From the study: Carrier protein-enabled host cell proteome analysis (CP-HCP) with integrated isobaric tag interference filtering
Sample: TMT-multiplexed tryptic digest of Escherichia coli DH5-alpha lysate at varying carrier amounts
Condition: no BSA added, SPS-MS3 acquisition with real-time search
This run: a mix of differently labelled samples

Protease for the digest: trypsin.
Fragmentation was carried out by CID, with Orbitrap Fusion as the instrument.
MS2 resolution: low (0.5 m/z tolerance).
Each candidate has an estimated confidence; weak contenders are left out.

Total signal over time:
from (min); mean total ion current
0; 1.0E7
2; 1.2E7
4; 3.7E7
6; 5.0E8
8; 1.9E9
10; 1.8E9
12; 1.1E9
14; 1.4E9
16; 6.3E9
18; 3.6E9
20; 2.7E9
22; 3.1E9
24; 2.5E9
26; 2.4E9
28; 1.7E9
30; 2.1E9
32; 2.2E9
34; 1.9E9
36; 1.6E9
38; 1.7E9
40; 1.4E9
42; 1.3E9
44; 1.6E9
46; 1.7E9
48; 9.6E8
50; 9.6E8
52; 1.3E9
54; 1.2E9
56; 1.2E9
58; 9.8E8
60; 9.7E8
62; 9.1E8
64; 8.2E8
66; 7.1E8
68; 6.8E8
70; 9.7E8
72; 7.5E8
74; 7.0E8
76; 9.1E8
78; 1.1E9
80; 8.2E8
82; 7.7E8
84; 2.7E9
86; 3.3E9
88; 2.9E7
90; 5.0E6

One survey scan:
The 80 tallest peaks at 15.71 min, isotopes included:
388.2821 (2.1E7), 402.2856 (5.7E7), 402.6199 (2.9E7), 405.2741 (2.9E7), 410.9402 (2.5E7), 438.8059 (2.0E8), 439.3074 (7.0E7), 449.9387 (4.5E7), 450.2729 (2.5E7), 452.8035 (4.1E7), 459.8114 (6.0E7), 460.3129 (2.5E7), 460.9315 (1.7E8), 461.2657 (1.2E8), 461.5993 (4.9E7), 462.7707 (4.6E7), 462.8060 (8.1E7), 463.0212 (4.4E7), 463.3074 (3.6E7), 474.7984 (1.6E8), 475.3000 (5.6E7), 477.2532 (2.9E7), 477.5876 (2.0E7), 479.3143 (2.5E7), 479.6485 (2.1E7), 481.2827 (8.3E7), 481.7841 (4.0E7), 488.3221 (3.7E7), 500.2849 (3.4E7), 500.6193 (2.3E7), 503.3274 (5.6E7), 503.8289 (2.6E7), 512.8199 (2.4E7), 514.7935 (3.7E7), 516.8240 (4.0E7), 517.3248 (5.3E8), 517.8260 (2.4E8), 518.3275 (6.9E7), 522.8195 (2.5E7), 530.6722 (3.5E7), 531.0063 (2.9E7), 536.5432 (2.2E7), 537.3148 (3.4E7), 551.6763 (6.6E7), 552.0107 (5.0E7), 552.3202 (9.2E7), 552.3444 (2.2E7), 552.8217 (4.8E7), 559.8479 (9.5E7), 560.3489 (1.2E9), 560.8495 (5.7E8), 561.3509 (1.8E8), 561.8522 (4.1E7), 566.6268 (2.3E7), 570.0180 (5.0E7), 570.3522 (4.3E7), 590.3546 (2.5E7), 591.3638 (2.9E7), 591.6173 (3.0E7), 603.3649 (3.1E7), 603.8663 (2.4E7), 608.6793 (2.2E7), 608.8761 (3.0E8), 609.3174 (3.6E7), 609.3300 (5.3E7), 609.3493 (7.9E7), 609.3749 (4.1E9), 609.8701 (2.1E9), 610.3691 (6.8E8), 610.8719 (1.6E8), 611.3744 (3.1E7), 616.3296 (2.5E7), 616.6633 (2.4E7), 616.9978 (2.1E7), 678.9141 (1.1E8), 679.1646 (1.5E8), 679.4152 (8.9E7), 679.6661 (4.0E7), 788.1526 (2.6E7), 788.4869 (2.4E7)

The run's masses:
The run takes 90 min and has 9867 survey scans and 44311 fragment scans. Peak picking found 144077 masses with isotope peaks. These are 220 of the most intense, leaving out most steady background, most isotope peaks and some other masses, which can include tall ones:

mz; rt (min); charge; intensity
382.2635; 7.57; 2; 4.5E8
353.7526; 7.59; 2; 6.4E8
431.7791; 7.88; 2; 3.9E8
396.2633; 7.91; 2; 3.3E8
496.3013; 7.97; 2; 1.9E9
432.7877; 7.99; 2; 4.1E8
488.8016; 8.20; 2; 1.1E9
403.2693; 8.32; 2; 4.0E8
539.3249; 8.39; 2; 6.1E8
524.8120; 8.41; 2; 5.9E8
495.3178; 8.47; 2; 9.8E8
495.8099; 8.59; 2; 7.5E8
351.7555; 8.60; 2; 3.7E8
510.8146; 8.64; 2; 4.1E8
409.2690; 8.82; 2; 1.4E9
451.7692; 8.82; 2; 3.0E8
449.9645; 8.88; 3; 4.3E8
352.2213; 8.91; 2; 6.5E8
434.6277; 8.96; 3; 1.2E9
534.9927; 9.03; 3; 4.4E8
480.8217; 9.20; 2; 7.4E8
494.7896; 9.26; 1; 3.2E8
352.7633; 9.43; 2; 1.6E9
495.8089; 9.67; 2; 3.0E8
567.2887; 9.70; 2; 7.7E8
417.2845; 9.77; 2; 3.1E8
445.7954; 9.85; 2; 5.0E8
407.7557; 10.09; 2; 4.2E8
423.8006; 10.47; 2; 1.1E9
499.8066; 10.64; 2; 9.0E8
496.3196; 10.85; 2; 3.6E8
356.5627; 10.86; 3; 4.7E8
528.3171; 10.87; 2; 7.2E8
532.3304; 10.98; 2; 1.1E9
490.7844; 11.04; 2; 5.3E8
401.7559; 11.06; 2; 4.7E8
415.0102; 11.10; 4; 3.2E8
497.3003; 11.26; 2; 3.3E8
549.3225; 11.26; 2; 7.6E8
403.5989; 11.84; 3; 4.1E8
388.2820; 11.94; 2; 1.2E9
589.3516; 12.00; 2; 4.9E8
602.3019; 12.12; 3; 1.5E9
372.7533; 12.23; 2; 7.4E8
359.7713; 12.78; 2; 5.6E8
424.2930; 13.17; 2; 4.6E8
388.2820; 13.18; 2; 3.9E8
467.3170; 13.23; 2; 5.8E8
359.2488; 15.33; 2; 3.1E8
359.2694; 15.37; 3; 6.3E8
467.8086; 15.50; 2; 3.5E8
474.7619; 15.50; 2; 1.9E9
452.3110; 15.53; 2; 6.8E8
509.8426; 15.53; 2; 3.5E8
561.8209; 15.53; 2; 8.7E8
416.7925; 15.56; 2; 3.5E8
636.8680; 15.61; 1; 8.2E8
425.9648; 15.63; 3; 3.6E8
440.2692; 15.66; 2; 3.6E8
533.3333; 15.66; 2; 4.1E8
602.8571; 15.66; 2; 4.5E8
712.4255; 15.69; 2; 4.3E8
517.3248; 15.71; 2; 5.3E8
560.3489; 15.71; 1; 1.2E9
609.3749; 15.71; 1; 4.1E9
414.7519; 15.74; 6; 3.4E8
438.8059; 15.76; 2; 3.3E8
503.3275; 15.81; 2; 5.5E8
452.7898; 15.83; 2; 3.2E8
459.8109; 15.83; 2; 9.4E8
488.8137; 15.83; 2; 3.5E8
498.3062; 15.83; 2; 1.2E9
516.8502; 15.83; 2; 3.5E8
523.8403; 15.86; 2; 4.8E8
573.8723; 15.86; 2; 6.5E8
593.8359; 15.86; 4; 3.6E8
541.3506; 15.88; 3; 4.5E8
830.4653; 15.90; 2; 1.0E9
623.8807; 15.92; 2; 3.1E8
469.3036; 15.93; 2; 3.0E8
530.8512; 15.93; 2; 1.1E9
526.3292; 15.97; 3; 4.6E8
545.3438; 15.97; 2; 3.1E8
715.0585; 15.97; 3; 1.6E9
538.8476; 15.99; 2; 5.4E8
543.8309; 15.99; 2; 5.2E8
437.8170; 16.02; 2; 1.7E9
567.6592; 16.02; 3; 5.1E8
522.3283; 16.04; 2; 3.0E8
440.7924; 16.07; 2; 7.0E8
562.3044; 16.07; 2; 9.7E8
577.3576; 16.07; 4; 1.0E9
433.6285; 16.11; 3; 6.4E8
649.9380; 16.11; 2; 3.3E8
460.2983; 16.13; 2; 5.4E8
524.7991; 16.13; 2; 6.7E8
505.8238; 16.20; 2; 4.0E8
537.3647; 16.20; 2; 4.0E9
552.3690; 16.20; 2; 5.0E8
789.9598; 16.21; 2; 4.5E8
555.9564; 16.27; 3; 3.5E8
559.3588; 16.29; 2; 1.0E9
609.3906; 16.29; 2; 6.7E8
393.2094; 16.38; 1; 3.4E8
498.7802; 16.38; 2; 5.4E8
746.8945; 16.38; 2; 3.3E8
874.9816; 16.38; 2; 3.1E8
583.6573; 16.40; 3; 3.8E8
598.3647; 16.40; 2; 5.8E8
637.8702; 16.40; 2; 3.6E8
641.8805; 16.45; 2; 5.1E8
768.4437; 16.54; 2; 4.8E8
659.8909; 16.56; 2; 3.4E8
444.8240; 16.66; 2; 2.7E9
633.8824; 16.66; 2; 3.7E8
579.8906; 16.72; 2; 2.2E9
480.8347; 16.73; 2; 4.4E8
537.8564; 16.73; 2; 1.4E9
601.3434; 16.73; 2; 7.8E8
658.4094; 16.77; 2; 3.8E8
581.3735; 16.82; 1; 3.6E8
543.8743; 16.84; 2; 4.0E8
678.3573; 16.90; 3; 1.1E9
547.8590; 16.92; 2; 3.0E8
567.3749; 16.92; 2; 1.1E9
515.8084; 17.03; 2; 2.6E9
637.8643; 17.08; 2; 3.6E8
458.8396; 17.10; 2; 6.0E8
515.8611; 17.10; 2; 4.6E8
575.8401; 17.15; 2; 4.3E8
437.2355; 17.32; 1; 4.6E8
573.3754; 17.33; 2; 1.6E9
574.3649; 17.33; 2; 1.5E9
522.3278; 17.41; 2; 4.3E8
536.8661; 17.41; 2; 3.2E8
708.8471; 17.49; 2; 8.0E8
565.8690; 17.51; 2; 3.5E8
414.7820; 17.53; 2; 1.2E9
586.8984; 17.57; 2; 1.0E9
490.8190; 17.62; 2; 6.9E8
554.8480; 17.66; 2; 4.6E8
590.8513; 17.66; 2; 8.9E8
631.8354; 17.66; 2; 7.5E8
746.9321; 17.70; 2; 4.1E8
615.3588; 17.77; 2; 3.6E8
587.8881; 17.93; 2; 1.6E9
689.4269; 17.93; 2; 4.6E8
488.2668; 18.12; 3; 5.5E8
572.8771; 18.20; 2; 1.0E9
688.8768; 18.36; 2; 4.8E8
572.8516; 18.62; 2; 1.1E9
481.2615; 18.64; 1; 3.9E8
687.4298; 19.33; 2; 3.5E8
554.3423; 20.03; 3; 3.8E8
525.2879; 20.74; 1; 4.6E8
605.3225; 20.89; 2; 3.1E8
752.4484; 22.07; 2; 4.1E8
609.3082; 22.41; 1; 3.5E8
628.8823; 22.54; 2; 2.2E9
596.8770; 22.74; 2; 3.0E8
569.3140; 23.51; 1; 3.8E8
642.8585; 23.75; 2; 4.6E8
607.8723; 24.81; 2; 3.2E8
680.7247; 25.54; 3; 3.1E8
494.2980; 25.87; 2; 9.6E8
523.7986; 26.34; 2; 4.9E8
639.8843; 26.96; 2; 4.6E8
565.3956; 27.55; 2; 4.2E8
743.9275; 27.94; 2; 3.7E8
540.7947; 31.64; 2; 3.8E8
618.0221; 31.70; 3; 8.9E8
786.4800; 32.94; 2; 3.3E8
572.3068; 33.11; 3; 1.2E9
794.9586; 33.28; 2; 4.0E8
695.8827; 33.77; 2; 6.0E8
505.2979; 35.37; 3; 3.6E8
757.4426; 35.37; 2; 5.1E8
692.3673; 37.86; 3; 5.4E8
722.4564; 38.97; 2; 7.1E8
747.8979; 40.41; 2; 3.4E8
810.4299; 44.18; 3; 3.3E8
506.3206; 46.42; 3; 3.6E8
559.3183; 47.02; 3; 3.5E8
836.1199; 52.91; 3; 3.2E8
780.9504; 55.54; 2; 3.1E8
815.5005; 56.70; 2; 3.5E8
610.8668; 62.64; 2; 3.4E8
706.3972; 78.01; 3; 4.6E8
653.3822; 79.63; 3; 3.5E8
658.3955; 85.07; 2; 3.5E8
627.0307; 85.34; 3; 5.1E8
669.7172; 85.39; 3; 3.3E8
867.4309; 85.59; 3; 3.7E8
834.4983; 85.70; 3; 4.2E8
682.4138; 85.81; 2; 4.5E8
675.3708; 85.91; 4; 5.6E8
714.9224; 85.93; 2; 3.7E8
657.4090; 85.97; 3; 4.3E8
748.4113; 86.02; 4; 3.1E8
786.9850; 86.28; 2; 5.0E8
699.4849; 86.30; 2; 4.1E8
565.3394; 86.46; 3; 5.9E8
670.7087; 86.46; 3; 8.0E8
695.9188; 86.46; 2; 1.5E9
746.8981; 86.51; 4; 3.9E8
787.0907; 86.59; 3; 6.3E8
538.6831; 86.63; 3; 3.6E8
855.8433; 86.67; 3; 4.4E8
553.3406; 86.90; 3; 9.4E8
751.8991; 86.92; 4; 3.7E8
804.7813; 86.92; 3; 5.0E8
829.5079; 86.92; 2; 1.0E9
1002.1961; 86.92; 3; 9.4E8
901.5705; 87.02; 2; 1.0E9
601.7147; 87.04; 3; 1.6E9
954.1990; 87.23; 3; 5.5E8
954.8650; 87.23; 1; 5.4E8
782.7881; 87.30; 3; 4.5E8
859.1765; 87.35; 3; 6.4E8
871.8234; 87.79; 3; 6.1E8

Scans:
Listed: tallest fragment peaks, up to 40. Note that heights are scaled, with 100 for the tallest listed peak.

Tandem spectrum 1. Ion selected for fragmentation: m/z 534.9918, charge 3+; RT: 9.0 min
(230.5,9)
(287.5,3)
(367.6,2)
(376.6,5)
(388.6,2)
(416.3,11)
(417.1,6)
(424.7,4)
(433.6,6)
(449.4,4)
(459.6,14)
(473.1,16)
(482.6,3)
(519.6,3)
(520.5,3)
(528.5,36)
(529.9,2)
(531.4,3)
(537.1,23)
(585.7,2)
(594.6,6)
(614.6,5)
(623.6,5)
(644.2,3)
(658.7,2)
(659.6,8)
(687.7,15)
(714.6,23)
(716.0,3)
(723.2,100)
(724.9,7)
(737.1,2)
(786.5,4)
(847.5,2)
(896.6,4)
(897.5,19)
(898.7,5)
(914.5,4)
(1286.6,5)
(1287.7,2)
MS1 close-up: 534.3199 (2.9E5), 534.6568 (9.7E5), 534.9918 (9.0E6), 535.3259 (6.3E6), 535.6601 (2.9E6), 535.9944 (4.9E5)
Peptide: (+229.16)-GEDQPNK(+229.16)K(+229.16) (0.99)
Protein: Fructose-bisphosphate aldolase class 2 (fbaA, P0AB72)
Assignments: 287.5 b1, 367.6 y2++, 376.6 y1, 388.6 a2, 416.3 b2, 424.7 y3++, 473.1 y4++, 531.4 b3, 537.1 y5++, 594.6 y6++, 614.6 b7++, 659.6 b4

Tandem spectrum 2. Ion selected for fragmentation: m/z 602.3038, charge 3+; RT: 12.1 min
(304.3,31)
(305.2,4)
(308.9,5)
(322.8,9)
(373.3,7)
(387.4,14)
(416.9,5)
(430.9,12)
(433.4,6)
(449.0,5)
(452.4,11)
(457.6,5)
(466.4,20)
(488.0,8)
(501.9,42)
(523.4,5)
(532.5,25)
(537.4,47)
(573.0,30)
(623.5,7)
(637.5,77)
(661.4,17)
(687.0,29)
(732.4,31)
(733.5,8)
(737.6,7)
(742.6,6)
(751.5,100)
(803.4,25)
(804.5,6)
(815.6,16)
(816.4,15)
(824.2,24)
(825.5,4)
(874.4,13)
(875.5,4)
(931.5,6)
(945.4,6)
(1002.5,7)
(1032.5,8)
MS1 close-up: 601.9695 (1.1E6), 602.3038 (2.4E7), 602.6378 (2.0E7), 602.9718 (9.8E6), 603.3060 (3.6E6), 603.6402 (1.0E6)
Peptide: (+229.16)-REEESAAAAEVEER (0.99)
Protein: DNA-binding protein H-NS (hns, P0ACG0)
Assignments: 304.3 y2, 322.8 b3++, 387.4 b4++, 430.9 b5++, 466.4 b6++, 501.9 b7++, 532.5 y4, 537.4 b8++, 573.0 b9++, 637.5 b10++, 661.4 y5, 687.0 b11++, 732.4 y6, 733.5 y6 isotope, 742.6 b12-H2O++, 751.5 b12++, 803.4 y7, 804.5 y7 isotope, 816.4 b13++, 874.4 y8, 875.5 y8 isotope, 931.5 b6, 945.4 y9, 1002.5 b7, 1032.5 y10

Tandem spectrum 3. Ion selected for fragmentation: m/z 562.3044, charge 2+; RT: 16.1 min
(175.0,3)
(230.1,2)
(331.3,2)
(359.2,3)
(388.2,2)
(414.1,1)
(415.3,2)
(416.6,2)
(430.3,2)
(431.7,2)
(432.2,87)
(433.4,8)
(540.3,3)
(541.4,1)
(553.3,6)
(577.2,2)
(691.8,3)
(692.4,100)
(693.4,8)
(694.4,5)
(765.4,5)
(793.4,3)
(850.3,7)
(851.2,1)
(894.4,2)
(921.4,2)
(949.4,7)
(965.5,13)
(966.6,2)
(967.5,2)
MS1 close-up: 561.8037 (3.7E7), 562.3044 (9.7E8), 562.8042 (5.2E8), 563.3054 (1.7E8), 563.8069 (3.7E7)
Peptide: (+229.16)-EAFDTGVR (0.99)
Protein: Tryptophanase (tnaA, P0A853)
Assignments: 175.0 y1, 359.2 b1, 430.3 b2, 432.2 y4, 553.3 precursor-H2O++, 577.2 b3, 692.4 b4, 693.4 b4 isotope, 793.4 b5, 850.3 b6, 851.2 b6 isotope, 949.4 b7

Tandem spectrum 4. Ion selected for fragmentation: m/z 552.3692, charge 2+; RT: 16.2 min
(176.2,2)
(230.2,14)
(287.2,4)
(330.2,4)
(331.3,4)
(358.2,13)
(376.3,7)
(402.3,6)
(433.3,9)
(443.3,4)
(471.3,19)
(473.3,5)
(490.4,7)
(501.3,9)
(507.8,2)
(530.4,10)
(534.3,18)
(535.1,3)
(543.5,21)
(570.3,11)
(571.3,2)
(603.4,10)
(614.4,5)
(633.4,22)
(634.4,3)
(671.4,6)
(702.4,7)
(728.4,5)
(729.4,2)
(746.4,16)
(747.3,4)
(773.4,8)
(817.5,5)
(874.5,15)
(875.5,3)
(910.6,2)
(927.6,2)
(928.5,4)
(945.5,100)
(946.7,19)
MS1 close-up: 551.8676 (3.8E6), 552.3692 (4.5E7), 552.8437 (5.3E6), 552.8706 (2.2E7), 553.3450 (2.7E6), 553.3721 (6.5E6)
Peptide: (+229.16)-GAIVTGK(+229.16) (0.99)
Protein: Small ribosomal subunit protein bS1 (rpsA, P0AG69)
Assignments: 287.2 b1, 330.2 a2, 358.2 b2, 376.3 y1, 433.3 y2, 443.3 a3, 471.3 b3, 534.3 y3, 535.1 y3 isotope, 543.5 precursor-H2O++, 570.3 b4, 571.3 b4 isotope, 633.4 y4, 634.4 y4 isotope, 671.4 b5, 746.4 y5, 747.3 y5 isotope, 817.5 y6

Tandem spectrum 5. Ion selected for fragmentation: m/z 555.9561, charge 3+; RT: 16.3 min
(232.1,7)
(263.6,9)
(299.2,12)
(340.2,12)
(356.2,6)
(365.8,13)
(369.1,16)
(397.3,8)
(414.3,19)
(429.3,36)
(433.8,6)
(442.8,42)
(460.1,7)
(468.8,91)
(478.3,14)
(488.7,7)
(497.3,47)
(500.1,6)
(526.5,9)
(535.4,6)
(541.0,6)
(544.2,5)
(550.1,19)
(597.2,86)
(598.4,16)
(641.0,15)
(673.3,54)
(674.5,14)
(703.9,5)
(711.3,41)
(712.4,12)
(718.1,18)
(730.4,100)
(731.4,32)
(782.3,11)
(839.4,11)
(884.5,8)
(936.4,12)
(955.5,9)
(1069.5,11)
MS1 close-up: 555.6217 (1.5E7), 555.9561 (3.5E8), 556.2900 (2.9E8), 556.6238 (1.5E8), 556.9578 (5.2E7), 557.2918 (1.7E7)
Peptide: (+229.16)-AGAPFGPGANPMHGR (0.99)
Protein: Formate acetyltransferase 1 (pflB, P09373)
Assignments: 232.1 y2, 263.6 b4++, 299.2 y5++, 340.2 b2-H2O, 356.2 y6++, 365.8 b6++, 369.1 y3, 414.3 b7++, 429.3 b3, 433.8 b8-H2O++, 442.8 b8++, 468.8 y9++, 478.3 b9++, 497.3 y10++, 500.1 y4, 535.4 b10++, 550.1 precursor-H2O+++, 597.2 y5, 598.4 y5 isotope, 673.3 b5, 674.5 b5 isotope, 711.3 y6, 718.1 b13++, 730.4 b6, 731.4 b6 isotope, 782.3 y7, 839.4 y8, 884.5 b8, 936.4 y9, 955.5 b9, 1069.5 b10

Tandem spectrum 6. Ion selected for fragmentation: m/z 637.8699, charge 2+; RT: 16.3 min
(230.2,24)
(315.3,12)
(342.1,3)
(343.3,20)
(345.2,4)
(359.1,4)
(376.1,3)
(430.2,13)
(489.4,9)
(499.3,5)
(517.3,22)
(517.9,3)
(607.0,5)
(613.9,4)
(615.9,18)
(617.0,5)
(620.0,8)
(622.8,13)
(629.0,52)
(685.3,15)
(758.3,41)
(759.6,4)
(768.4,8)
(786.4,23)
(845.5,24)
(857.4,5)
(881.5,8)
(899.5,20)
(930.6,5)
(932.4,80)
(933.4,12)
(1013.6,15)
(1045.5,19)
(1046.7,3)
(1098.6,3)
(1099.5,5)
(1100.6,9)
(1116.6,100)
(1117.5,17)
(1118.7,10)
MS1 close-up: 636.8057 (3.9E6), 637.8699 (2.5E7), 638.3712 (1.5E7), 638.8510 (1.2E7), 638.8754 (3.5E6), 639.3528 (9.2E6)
Peptide: (+229.16)-LSSPATLNSR (0.99)
Protein: Trypsin (P00761, Sus scrofa), a common contaminant
Assignments: 315.3 a1, 343.3 b1, 359.1 y3-NH3, 376.1 y3, 430.2 b2, 489.4 a3 or y4, 499.3 b3-H2O, 517.3 b3, 629.0 precursor-H2O++, 685.3 b5, 758.3 y7, 768.4 b6-H2O, 786.4 b6, 845.5 y8, 881.5 b7-H2O, 899.5 b7, 932.4 y9, 933.4 y9 isotope, 1013.6 b8, 1100.6 b9

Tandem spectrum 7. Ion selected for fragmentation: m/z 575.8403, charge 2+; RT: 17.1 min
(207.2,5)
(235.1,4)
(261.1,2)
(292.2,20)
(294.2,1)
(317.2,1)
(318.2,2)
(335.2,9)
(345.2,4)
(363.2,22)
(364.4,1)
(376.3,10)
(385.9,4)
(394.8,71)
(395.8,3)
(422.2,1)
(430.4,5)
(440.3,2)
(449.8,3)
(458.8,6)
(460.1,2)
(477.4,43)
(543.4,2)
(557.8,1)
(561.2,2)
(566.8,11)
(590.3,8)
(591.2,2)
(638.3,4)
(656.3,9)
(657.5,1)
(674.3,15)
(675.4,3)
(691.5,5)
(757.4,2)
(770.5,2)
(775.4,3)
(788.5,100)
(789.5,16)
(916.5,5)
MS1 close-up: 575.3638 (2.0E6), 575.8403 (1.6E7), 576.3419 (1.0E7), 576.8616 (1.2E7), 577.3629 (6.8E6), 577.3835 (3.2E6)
Peptide: SFGAPTITK(+229.16) (0.99)
Protein: Chaperonin GroEL (groEL, P0A6F7)
Assignments: 207.2 a2, 235.1 b2, 292.2 b3, 335.2 a4, 345.2 b4-H2O, 363.2 b4, 376.3 y1, 385.9 y5-H2O++, 394.8 y5++, 430.4 y6++, 449.8 y7-H2O++, 458.8 y7++, 477.4 y2, 561.2 b6, 566.8 precursor-H2O++, 590.3 y3, 591.2 y3 isotope, 656.3 b7-H2O, 657.5 b7-H2O isotope, 674.3 b7, 675.4 b7 isotope, 691.5 y4, 757.4 b8-H2O, 770.5 y5-H2O, 775.4 b8, 788.5 y5, 789.5 y5 isotope, 916.5 y7

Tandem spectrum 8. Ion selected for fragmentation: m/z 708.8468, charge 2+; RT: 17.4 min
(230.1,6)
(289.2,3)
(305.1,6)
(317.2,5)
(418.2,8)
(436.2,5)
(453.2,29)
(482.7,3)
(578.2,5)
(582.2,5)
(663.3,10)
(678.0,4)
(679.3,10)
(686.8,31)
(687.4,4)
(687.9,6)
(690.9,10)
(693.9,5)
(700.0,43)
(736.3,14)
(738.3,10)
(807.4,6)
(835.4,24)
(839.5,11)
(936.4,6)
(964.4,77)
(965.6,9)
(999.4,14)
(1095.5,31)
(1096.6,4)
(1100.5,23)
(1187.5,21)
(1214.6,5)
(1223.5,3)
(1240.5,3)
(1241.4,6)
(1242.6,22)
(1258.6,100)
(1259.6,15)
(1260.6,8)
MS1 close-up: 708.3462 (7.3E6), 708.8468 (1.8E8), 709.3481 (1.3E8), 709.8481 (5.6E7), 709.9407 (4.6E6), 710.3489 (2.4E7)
Peptide: (+229.16)-STC(+57.02)TGVEMFR (0.99)
Protein: Elongation factor Tu (tufA, P0A6N3)
Assignments: 289.2 a1, 305.1 y2-NH3, 317.2 b1, 418.2 b2, 436.2 y3-NH3, 453.2 y3, 578.2 b3, 582.2 y4, 663.3 y5-H2O, 679.3 b4, 700.0 precursor-H2O++, 736.3 b5, 738.3 y6, 807.4 a6, 835.4 b6, 839.5 y7, 936.4 a7, 964.4 b7, 999.4 y8, 1095.5 b8, 1096.6 b8 isotope, 1100.5 y9, 1214.6 a9, 1242.6 b9

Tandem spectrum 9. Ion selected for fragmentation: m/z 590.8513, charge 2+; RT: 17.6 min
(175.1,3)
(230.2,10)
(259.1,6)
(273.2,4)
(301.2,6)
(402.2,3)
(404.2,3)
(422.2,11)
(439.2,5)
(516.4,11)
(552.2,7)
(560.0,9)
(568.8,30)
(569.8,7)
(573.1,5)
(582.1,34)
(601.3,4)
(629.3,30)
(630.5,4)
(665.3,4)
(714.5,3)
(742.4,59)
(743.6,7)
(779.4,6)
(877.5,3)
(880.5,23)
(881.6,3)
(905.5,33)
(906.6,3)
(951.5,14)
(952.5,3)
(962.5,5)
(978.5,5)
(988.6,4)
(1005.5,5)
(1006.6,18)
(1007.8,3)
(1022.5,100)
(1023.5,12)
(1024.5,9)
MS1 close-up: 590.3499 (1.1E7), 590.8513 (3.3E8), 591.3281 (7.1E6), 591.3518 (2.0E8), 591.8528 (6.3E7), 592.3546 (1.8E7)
Peptide: (+229.16)-ATNLLYTR (0.99)
Protein: DNA protection during starvation protein (dps, P0ABT3)
Assignments: 175.1 y1, 259.1 y2-NH3, 273.2 a1, 301.2 b1, 402.2 b2, 422.2 y3-NH3, 439.2 y3, 516.4 b3, 552.2 y4, 582.1 precursor-H2O++, 601.3 a4, 629.3 b4, 630.5 b4 isotope, 665.3 y5, 714.5 a5, 742.4 b5, 779.4 y6, 877.5 a6, 880.5 y7, 881.6 y7 isotope, 905.5 b6, 906.6 b6 isotope, 978.5 a7, 988.6 b7-H2O, 1006.6 b7

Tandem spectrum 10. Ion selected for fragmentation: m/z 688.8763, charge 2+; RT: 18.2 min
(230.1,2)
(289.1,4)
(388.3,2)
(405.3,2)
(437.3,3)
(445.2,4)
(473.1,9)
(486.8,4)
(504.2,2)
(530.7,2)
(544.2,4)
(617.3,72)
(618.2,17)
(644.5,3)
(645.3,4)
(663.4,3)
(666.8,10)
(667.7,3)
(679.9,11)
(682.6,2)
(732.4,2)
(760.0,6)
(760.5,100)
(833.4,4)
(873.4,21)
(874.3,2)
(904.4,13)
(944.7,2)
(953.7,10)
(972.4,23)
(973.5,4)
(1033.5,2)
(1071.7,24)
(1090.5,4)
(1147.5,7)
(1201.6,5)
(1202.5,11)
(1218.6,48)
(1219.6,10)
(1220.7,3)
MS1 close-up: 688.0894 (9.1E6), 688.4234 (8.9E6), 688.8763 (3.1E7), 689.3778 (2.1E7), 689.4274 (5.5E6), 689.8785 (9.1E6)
Peptide: (+229.16)-GGEATDIVVMR (0.99)
Protein: Glutamate decarboxylase beta (gadB, P69911) (or a close relative)
Assignments: 289.1 y2-NH3, 388.3 y3-NH3, 405.3 y3, 445.2 a3, 473.1 b3, 504.2 y4, 544.2 b4, 617.3 y5, 618.2 y5 isotope, 645.3 b5, 679.9 precursor-H2O++, 760.5 b6, 833.4 y7, 873.4 b7, 874.3 b7 isotope, 904.4 y8, 972.4 b8, 973.5 b8 isotope, 1033.5 y9, 1071.7 b9, 1090.5 y10, 1202.5 b10

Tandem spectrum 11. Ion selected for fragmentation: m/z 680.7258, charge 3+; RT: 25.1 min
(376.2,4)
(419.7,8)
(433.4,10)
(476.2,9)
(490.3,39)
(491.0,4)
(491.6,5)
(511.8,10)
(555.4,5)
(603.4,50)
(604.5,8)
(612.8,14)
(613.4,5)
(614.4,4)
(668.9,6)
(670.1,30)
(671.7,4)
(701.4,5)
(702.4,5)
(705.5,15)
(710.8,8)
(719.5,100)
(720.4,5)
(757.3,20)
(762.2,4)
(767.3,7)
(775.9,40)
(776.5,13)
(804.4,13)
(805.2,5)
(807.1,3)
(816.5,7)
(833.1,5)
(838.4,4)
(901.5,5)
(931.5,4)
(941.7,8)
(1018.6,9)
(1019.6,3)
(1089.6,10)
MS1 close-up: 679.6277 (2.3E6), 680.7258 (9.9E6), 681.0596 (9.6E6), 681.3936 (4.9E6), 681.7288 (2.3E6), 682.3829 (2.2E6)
Peptide: (+229.16)-GEVVSHIASDNVLGGK(+229.16) (0.99)
Protein: Ribose import binding protein RbsB (rbsB, P02925)
Assignments: 376.2 y1, 419.7 b6++, 433.4 y2, 476.2 b7++ or y12+++, 490.3 y3, 511.8 b8++, 555.4 b9++, 603.4 y4, 604.5 y4 isotope, 612.8 b10++, 614.4 b4, 670.1 b11++, 701.4 b5, 710.8 b12-H2O++ or b12-NH3++, 719.5 b12++, 775.9 b13++, 816.5 y6, 833.1 b15++, 838.4 b6, 931.5 y7, 1018.6 y8, 1019.6 y8 isotope, 1089.6 y9

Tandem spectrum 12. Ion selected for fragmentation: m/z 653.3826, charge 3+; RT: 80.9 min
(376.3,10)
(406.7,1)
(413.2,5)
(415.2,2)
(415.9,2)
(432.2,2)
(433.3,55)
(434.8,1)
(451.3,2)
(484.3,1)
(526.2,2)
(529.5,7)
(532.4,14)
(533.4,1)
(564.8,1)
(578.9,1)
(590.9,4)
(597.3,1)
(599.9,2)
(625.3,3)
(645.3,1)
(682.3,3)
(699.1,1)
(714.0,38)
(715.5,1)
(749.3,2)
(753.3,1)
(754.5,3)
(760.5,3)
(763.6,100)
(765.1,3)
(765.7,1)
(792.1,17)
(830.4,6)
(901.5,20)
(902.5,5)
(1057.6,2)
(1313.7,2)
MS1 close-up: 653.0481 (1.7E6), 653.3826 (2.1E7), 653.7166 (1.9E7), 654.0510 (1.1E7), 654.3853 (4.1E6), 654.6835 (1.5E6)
Peptide: (+229.16)-EGEATLAPSLDLVGK(+229.16) (0.99)
Protein: Alkyl hydroperoxide reductase C (ahpC, P0AE10)
Assignments: 376.3 y1, 433.3 y2, 451.3 b7++, 529.5 y8++, 532.4 y3, 533.4 y3 isotope, 590.9 b10-H2O++, 599.9 b10++, 714.0 b12++, 754.5 b13-H2O++, 760.5 y5, 763.6 b13++, 792.1 b14++, 830.4 b6, 901.5 b7, 902.5 b7 isotope, 1057.6 y8, 1313.7 b11

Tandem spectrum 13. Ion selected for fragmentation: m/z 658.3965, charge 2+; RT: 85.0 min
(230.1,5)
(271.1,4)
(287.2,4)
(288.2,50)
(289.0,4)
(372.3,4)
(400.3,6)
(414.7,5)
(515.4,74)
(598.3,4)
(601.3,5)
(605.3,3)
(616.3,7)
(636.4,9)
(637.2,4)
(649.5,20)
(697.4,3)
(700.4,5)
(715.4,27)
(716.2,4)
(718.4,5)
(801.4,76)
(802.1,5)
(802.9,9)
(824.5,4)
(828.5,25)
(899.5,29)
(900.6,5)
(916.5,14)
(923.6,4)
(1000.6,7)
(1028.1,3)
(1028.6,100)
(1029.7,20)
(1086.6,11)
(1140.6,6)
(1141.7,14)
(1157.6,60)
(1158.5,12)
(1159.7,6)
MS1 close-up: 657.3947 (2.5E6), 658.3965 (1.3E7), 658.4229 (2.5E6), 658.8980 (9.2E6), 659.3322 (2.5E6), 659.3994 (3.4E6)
Peptide: (+229.16)-GIDTVLAELR (0.99)
Protein: Large ribosomal subunit protein bL28 (rpmB, P0A7M4)
Assignments: 271.1 y2-NH3, 287.2 b1, 288.2 y2, 372.3 a2, 400.3 b2, 515.4 y9++ or b3, 598.3 b4-H2O, 601.3 y5, 616.3 b4, 649.5 precursor-H2O++, 697.4 b5-H2O, 700.4 y6, 715.4 b5, 801.4 y7, 828.5 b6, 899.5 b7, 900.6 b7 isotope, 916.5 y8, 1000.6 a8, 1028.6 b8, 1029.7 b8 isotope, 1141.7 b9

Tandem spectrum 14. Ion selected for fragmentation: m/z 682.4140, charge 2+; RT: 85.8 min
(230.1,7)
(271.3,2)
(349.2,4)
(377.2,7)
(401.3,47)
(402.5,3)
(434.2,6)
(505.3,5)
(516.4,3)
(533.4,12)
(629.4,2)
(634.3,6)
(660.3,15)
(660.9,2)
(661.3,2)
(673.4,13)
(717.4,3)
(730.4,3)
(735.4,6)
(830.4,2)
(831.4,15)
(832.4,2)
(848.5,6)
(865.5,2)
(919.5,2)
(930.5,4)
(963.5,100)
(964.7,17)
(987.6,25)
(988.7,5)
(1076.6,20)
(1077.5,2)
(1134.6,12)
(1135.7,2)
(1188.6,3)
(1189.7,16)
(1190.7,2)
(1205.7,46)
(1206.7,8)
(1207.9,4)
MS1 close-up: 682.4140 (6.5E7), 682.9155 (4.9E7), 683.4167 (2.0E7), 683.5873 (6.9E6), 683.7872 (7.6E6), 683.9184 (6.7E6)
Peptide: (+229.16)-FGVTTLDIIR (0.99)
Protein: Malate dehydrogenase (mdh, P61891)
Assignments: 271.3 y2-NH3, 349.2 a1, 377.2 b1, 401.3 y3, 402.5 y3 isotope, 434.2 b2, 505.3 a3, 516.4 y4, 533.4 b3, 629.4 y5, 634.3 b4, 673.4 precursor-H2O++, 717.4 b5-H2O, 730.4 y6, 735.4 b5, 830.4 b6-H2O, 831.4 y7, 832.4 y7 isotope, 848.5 b6, 930.5 y8, 963.5 b7, 964.7 b7 isotope, 987.6 y9, 988.7 y9 isotope, 1076.6 b8, 1077.5 b8 isotope, 1189.7 b9, 1190.7 b9 isotope

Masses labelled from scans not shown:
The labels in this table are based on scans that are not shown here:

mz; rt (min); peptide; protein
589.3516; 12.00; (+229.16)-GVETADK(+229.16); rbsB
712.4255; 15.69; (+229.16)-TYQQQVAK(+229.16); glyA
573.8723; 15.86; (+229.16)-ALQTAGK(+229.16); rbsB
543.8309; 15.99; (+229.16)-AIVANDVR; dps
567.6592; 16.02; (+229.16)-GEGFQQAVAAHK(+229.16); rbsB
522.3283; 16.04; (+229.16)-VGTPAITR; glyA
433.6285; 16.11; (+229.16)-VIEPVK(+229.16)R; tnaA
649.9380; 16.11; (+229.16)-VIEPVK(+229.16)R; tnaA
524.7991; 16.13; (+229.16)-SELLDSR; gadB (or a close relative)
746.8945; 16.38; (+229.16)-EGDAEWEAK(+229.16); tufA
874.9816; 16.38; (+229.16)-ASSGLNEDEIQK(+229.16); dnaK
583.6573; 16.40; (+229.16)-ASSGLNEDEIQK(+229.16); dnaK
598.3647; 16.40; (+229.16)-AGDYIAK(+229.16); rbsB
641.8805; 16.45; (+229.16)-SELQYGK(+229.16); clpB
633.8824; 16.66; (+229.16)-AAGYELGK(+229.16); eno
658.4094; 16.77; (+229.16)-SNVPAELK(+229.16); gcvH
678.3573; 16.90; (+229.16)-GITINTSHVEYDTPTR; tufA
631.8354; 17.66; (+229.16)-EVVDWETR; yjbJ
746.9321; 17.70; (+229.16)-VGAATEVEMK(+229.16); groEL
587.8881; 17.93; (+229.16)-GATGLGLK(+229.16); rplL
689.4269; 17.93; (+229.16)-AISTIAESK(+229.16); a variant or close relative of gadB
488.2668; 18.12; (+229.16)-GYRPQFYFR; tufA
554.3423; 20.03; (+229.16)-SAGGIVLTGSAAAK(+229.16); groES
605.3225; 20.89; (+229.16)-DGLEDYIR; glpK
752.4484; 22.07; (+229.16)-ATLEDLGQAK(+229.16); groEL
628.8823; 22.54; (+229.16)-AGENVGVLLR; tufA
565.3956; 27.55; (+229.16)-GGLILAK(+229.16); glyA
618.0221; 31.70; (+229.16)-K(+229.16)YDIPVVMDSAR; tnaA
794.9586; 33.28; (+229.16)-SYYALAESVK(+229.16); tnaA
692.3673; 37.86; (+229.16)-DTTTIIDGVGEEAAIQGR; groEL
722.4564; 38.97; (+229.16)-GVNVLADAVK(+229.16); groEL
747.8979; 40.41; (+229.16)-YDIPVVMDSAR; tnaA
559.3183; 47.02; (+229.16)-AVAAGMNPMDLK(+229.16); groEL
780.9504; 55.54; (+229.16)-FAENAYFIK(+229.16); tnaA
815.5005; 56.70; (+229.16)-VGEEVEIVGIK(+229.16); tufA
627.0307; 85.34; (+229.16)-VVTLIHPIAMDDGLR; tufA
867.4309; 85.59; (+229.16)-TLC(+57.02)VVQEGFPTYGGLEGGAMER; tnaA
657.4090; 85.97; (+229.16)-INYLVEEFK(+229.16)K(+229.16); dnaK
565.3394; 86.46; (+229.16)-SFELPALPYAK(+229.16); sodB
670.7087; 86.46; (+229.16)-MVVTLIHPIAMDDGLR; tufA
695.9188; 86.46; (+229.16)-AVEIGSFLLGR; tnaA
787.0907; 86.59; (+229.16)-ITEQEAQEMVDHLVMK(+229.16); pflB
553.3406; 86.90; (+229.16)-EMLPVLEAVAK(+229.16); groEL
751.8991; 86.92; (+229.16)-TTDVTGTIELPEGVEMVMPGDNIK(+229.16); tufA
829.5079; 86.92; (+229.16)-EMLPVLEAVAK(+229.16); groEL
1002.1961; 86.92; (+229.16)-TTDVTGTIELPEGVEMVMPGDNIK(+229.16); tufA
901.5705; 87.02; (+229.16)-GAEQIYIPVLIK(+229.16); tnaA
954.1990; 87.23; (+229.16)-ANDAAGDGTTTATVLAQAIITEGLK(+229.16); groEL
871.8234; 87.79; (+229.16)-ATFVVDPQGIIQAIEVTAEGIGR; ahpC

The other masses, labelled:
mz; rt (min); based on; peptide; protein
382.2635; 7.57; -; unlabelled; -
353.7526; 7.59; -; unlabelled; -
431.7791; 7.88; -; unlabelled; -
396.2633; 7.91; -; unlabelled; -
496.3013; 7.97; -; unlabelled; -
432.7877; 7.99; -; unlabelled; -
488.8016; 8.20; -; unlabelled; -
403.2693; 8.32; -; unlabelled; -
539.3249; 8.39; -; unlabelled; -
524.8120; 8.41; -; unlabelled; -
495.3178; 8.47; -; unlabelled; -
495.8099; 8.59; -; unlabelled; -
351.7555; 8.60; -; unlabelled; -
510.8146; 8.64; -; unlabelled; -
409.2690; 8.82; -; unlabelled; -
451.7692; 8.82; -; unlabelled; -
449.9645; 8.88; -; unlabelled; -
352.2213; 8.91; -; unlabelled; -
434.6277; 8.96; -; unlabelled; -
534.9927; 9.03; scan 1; (+229.16)-GEDQPNK(+229.16)K(+229.16); fbaA
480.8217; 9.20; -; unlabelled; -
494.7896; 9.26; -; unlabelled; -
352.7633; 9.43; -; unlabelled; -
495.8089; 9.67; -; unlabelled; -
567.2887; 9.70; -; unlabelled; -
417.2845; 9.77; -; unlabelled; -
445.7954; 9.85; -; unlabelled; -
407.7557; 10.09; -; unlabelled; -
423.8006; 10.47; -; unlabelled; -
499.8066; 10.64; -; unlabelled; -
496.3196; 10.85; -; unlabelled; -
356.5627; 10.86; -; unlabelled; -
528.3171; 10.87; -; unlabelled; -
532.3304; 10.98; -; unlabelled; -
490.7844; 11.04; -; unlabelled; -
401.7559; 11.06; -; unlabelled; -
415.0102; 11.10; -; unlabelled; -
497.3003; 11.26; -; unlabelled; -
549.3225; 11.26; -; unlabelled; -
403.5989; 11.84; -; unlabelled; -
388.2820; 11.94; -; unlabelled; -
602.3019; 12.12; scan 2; (+229.16)-REEESAAAAEVEER; hns
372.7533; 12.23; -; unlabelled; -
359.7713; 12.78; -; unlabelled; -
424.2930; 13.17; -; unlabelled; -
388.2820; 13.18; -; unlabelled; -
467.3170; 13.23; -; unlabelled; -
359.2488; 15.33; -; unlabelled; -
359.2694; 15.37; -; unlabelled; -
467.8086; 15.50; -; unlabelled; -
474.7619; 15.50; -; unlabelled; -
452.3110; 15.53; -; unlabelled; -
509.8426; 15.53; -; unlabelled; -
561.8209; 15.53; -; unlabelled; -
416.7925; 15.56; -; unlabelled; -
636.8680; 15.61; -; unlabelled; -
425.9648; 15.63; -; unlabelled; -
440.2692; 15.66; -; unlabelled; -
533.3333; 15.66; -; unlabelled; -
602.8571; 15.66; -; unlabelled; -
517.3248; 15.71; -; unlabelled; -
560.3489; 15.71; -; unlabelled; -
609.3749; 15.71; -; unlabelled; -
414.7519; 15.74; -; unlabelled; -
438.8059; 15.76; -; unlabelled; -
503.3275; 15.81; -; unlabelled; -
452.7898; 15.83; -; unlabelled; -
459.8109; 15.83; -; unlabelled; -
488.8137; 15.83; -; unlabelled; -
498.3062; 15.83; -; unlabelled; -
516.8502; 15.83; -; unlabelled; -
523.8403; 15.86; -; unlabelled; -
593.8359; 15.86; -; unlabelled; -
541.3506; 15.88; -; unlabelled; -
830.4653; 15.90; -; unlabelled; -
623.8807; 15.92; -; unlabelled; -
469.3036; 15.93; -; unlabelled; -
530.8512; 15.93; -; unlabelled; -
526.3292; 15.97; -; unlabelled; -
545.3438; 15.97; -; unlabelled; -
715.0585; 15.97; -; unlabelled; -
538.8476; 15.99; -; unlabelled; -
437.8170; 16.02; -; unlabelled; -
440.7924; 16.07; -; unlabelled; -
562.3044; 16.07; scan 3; (+229.16)-EAFDTGVR; tnaA
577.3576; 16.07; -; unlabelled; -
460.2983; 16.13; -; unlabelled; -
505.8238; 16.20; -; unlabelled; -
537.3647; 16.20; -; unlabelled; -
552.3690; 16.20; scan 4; (+229.16)-GAIVTGK(+229.16); rpsA
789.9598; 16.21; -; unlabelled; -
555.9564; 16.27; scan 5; (+229.16)-AGAPFGPGANPMHGR; pflB
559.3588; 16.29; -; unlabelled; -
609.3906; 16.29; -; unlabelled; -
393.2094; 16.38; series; likely an ethoxylated polymer, in a series with steps of C2H4O; -
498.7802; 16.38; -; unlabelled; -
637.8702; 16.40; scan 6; (+229.16)-LSSPATLNSR; Trypsin (P00761) of Sus scrofa, a contaminant
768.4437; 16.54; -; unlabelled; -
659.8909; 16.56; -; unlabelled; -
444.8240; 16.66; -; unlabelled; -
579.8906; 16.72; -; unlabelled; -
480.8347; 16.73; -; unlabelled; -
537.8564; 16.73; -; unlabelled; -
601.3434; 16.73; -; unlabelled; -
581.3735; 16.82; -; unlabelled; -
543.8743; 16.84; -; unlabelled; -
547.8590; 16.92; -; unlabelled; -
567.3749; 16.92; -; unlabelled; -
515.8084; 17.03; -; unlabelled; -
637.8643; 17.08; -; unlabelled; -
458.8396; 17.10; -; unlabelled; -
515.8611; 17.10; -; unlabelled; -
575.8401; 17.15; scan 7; SFGAPTITK(+229.16); groEL
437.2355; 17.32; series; likely an ethoxylated polymer, in a series with steps of C2H4O; -
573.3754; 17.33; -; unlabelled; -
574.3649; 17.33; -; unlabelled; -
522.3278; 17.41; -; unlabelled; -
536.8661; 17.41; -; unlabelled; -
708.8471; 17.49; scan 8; (+229.16)-STC(+57.02)TGVEMFR; tufA
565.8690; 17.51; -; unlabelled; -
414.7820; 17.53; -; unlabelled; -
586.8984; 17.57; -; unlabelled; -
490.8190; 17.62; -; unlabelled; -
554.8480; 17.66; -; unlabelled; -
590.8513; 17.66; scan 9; (+229.16)-ATNLLYTR; dps
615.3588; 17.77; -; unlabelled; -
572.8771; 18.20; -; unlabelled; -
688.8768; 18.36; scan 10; (+229.16)-GGEATDIVVMR; gadB (or a close relative)
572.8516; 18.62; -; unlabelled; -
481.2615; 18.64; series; likely an ethoxylated polymer, in a series with steps of C2H4O; -
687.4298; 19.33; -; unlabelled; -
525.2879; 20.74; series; likely an ethoxylated polymer, in a series with steps of C2H4O; -
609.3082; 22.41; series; likely an ethoxylated polymer, in a series with steps of C2H4O; -
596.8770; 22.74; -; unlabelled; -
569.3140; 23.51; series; likely an ethoxylated polymer, in a series with steps of C2H4O; -
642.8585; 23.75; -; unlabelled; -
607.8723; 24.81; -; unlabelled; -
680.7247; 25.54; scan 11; (+229.16)-GEVVSHIASDNVLGGK(+229.16); rbsB
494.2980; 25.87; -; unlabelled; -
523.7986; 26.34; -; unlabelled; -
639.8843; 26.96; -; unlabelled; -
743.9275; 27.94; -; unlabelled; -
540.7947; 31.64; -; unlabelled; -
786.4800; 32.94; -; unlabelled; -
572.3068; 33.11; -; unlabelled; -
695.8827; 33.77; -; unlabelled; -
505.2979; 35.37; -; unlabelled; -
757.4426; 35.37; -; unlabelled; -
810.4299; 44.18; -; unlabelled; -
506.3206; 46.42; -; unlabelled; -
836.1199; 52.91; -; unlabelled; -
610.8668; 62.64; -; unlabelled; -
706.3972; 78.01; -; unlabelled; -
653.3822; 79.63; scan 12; (+229.16)-EGEATLAPSLDLVGK(+229.16); ahpC
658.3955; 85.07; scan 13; (+229.16)-GIDTVLAELR; rpmB
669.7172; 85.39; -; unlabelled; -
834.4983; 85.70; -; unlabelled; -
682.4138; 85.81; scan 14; (+229.16)-FGVTTLDIIR; mdh
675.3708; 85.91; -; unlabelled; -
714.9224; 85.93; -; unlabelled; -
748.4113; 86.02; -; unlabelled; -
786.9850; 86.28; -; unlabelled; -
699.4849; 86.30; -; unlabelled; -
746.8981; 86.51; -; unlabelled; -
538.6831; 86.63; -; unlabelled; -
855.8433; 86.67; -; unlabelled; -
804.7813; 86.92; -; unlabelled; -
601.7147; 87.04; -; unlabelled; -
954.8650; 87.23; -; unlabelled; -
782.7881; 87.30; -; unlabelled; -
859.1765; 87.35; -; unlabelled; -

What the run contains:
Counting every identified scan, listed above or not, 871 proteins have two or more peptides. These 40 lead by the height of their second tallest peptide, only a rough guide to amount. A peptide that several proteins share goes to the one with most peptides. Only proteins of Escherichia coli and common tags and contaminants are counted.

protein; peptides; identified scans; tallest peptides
Elongation factor Tu (tufA, P0A6N3); 64; 117; 2.2E9 1.1E9 9.4E8
Tryptophanase (tnaA, P0A853); 85; 142; 1.5E9 1.0E9 9.7E8
Chaperonin GroEL (groEL, P0A6F7); 65; 155; 1.0E9 7.1E8 5.5E8
Ribose import binding protein RbsB (rbsB, P02925); 56; 91; 6.5E8 5.8E8 5.1E8
DNA protection during starvation protein (dps, P0ABT3); 20; 34; 8.9E8 5.2E8 4.3E8
Glutamate decarboxylase beta (gadB, P69911); 68; 121; 6.7E8 4.8E8 4.6E8
Serine hydroxymethyltransferase (glyA, Q8XA55); 33; 38; 4.3E8 4.2E8 3.0E8
Chaperone protein DnaK (dnaK, P0A6Z0); 84; 137; 4.3E8 3.8E8 3.1E8
Formate acetyltransferase 1 (pflB, P09373); 71; 112; 6.3E8 3.5E8 2.4E8
Alkyl hydroperoxide reductase C (ahpC, P0AE10); 36; 55; 6.1E8 3.5E8 1.8E8
Small ribosomal subunit protein bS1 (rpsA, P0AG69); 43; 78; 5.0E8 3.4E8 1.5E8
Glycerol kinase (glpK, P0A6F4); 73; 119; 3.8E8 3.1E8 2.9E8
Chaperone protein ClpB (clpB, P63285); 74; 109; 5.1E8 2.7E8 1.8E8
Trypsin (P00761, Sus scrofa), a common contaminant; 12; 23; 3.6E8 2.7E8 1.2E8
Co-chaperonin GroES (groES, P0A6G1); 13; 25; 3.8E8 2.2E8 2.1E8
Acid stress chaperone HdeB (hdeB, P0AET2); 11; 16; 2.5E8 2.2E8 9.7E7
Large ribosomal subunit protein bL12 (rplL, P0A7K4); 8; 19; 1.6E9 2.0E8 1.8E8
Small ribosomal subunit protein uS3 (rpsC, P0A7V5); 17; 24; 2.4E8 1.9E8 8.3E7
Small ribosomal subunit protein uS4 (rpsD, P0A7W0); 14; 18; 3.0E8 1.9E8 5.1E7
2-dehydro-3-deoxy-D-gluconate 5-dehydrogenase (kduD, P37769); 23; 35; 2.0E8 1.8E8 1.0E8
Elongation factor G (fusA, P0A6N0); 48; 108; 3.0E8 1.7E8 1.7E8
Aerobic glycerol-3-phosphate dehydrogenase (glpD, P13035); 42; 56; 2.1E8 1.7E8 8.8E7
Phosphoglycerate kinase (pgk, P0A799); 34; 43; 2.6E8 1.7E8 1.3E8
Protein/nucleic acid deglycase 1 (hchA, P31658); 19; 31; 2.0E8 1.6E8 1.2E8
Large ribosomal subunit protein uL11 (rplK, P0A7J9); 10; 15; 2.2E8 1.6E8 1.1E8
Chaperone protein HtpG (htpG, P0A6Z5); 45; 62; 1.6E8 1.5E8 1.2E8
Enolase (eno, P0A6Q1); 32; 59; 3.7E8 1.5E8 1.2E8
D-tagatose-1,6-bisphosphate aldolase subunit GatY (gatY, P0C8J6); 30; 34; 1.7E8 1.5E8 1.5E8
Glyceraldehyde-3-phosphate dehydrogenase A (gapA, P0A9B4); 24; 29; 1.8E8 1.5E8 9.6E7
Lysine--tRNA ligase, heat inducible (lysU, P0A8N6); 53; 80; 2.4E8 1.4E8 1.2E8
Bifunctional purine biosynthesis protein PurH (purH, P15639); 37; 54; 1.6E8 1.4E8 1.2E8
Dihydrolipoyl dehydrogenase (lpdA, P0A9P2); 33; 44; 3.0E8 1.4E8 1.2E8
Malate dehydrogenase (mdh, P61891); 18; 27; 4.5E8 1.4E8 1.3E8
Osmotically-inducible protein Y (osmY, P0AFH8); 14; 26; 1.8E8 1.4E8 1.4E8
Large ribosomal subunit protein uL3 (rplC, P60440); 12; 15; 1.5E8 1.4E8 9.2E7
Transaldolase B (talB, P0A871); 26; 34; 1.6E8 1.3E8 9.2E7
DNA-binding protein H-NS (hns, P0ACG0); 17; 21; 1.5E9 1.3E8 7.9E7
Autonomous glycyl radical cofactor (grcA, P68067); 14; 19; 2.0E8 1.3E8 9.9E7
Large ribosomal subunit protein uL24 (rplX, P60625); 10; 13; 2.0E8 1.3E8 7.7E7
Glycine cleavage system H protein (gcvH, P0A6U0); 2; 2; 3.8E8 1.3E8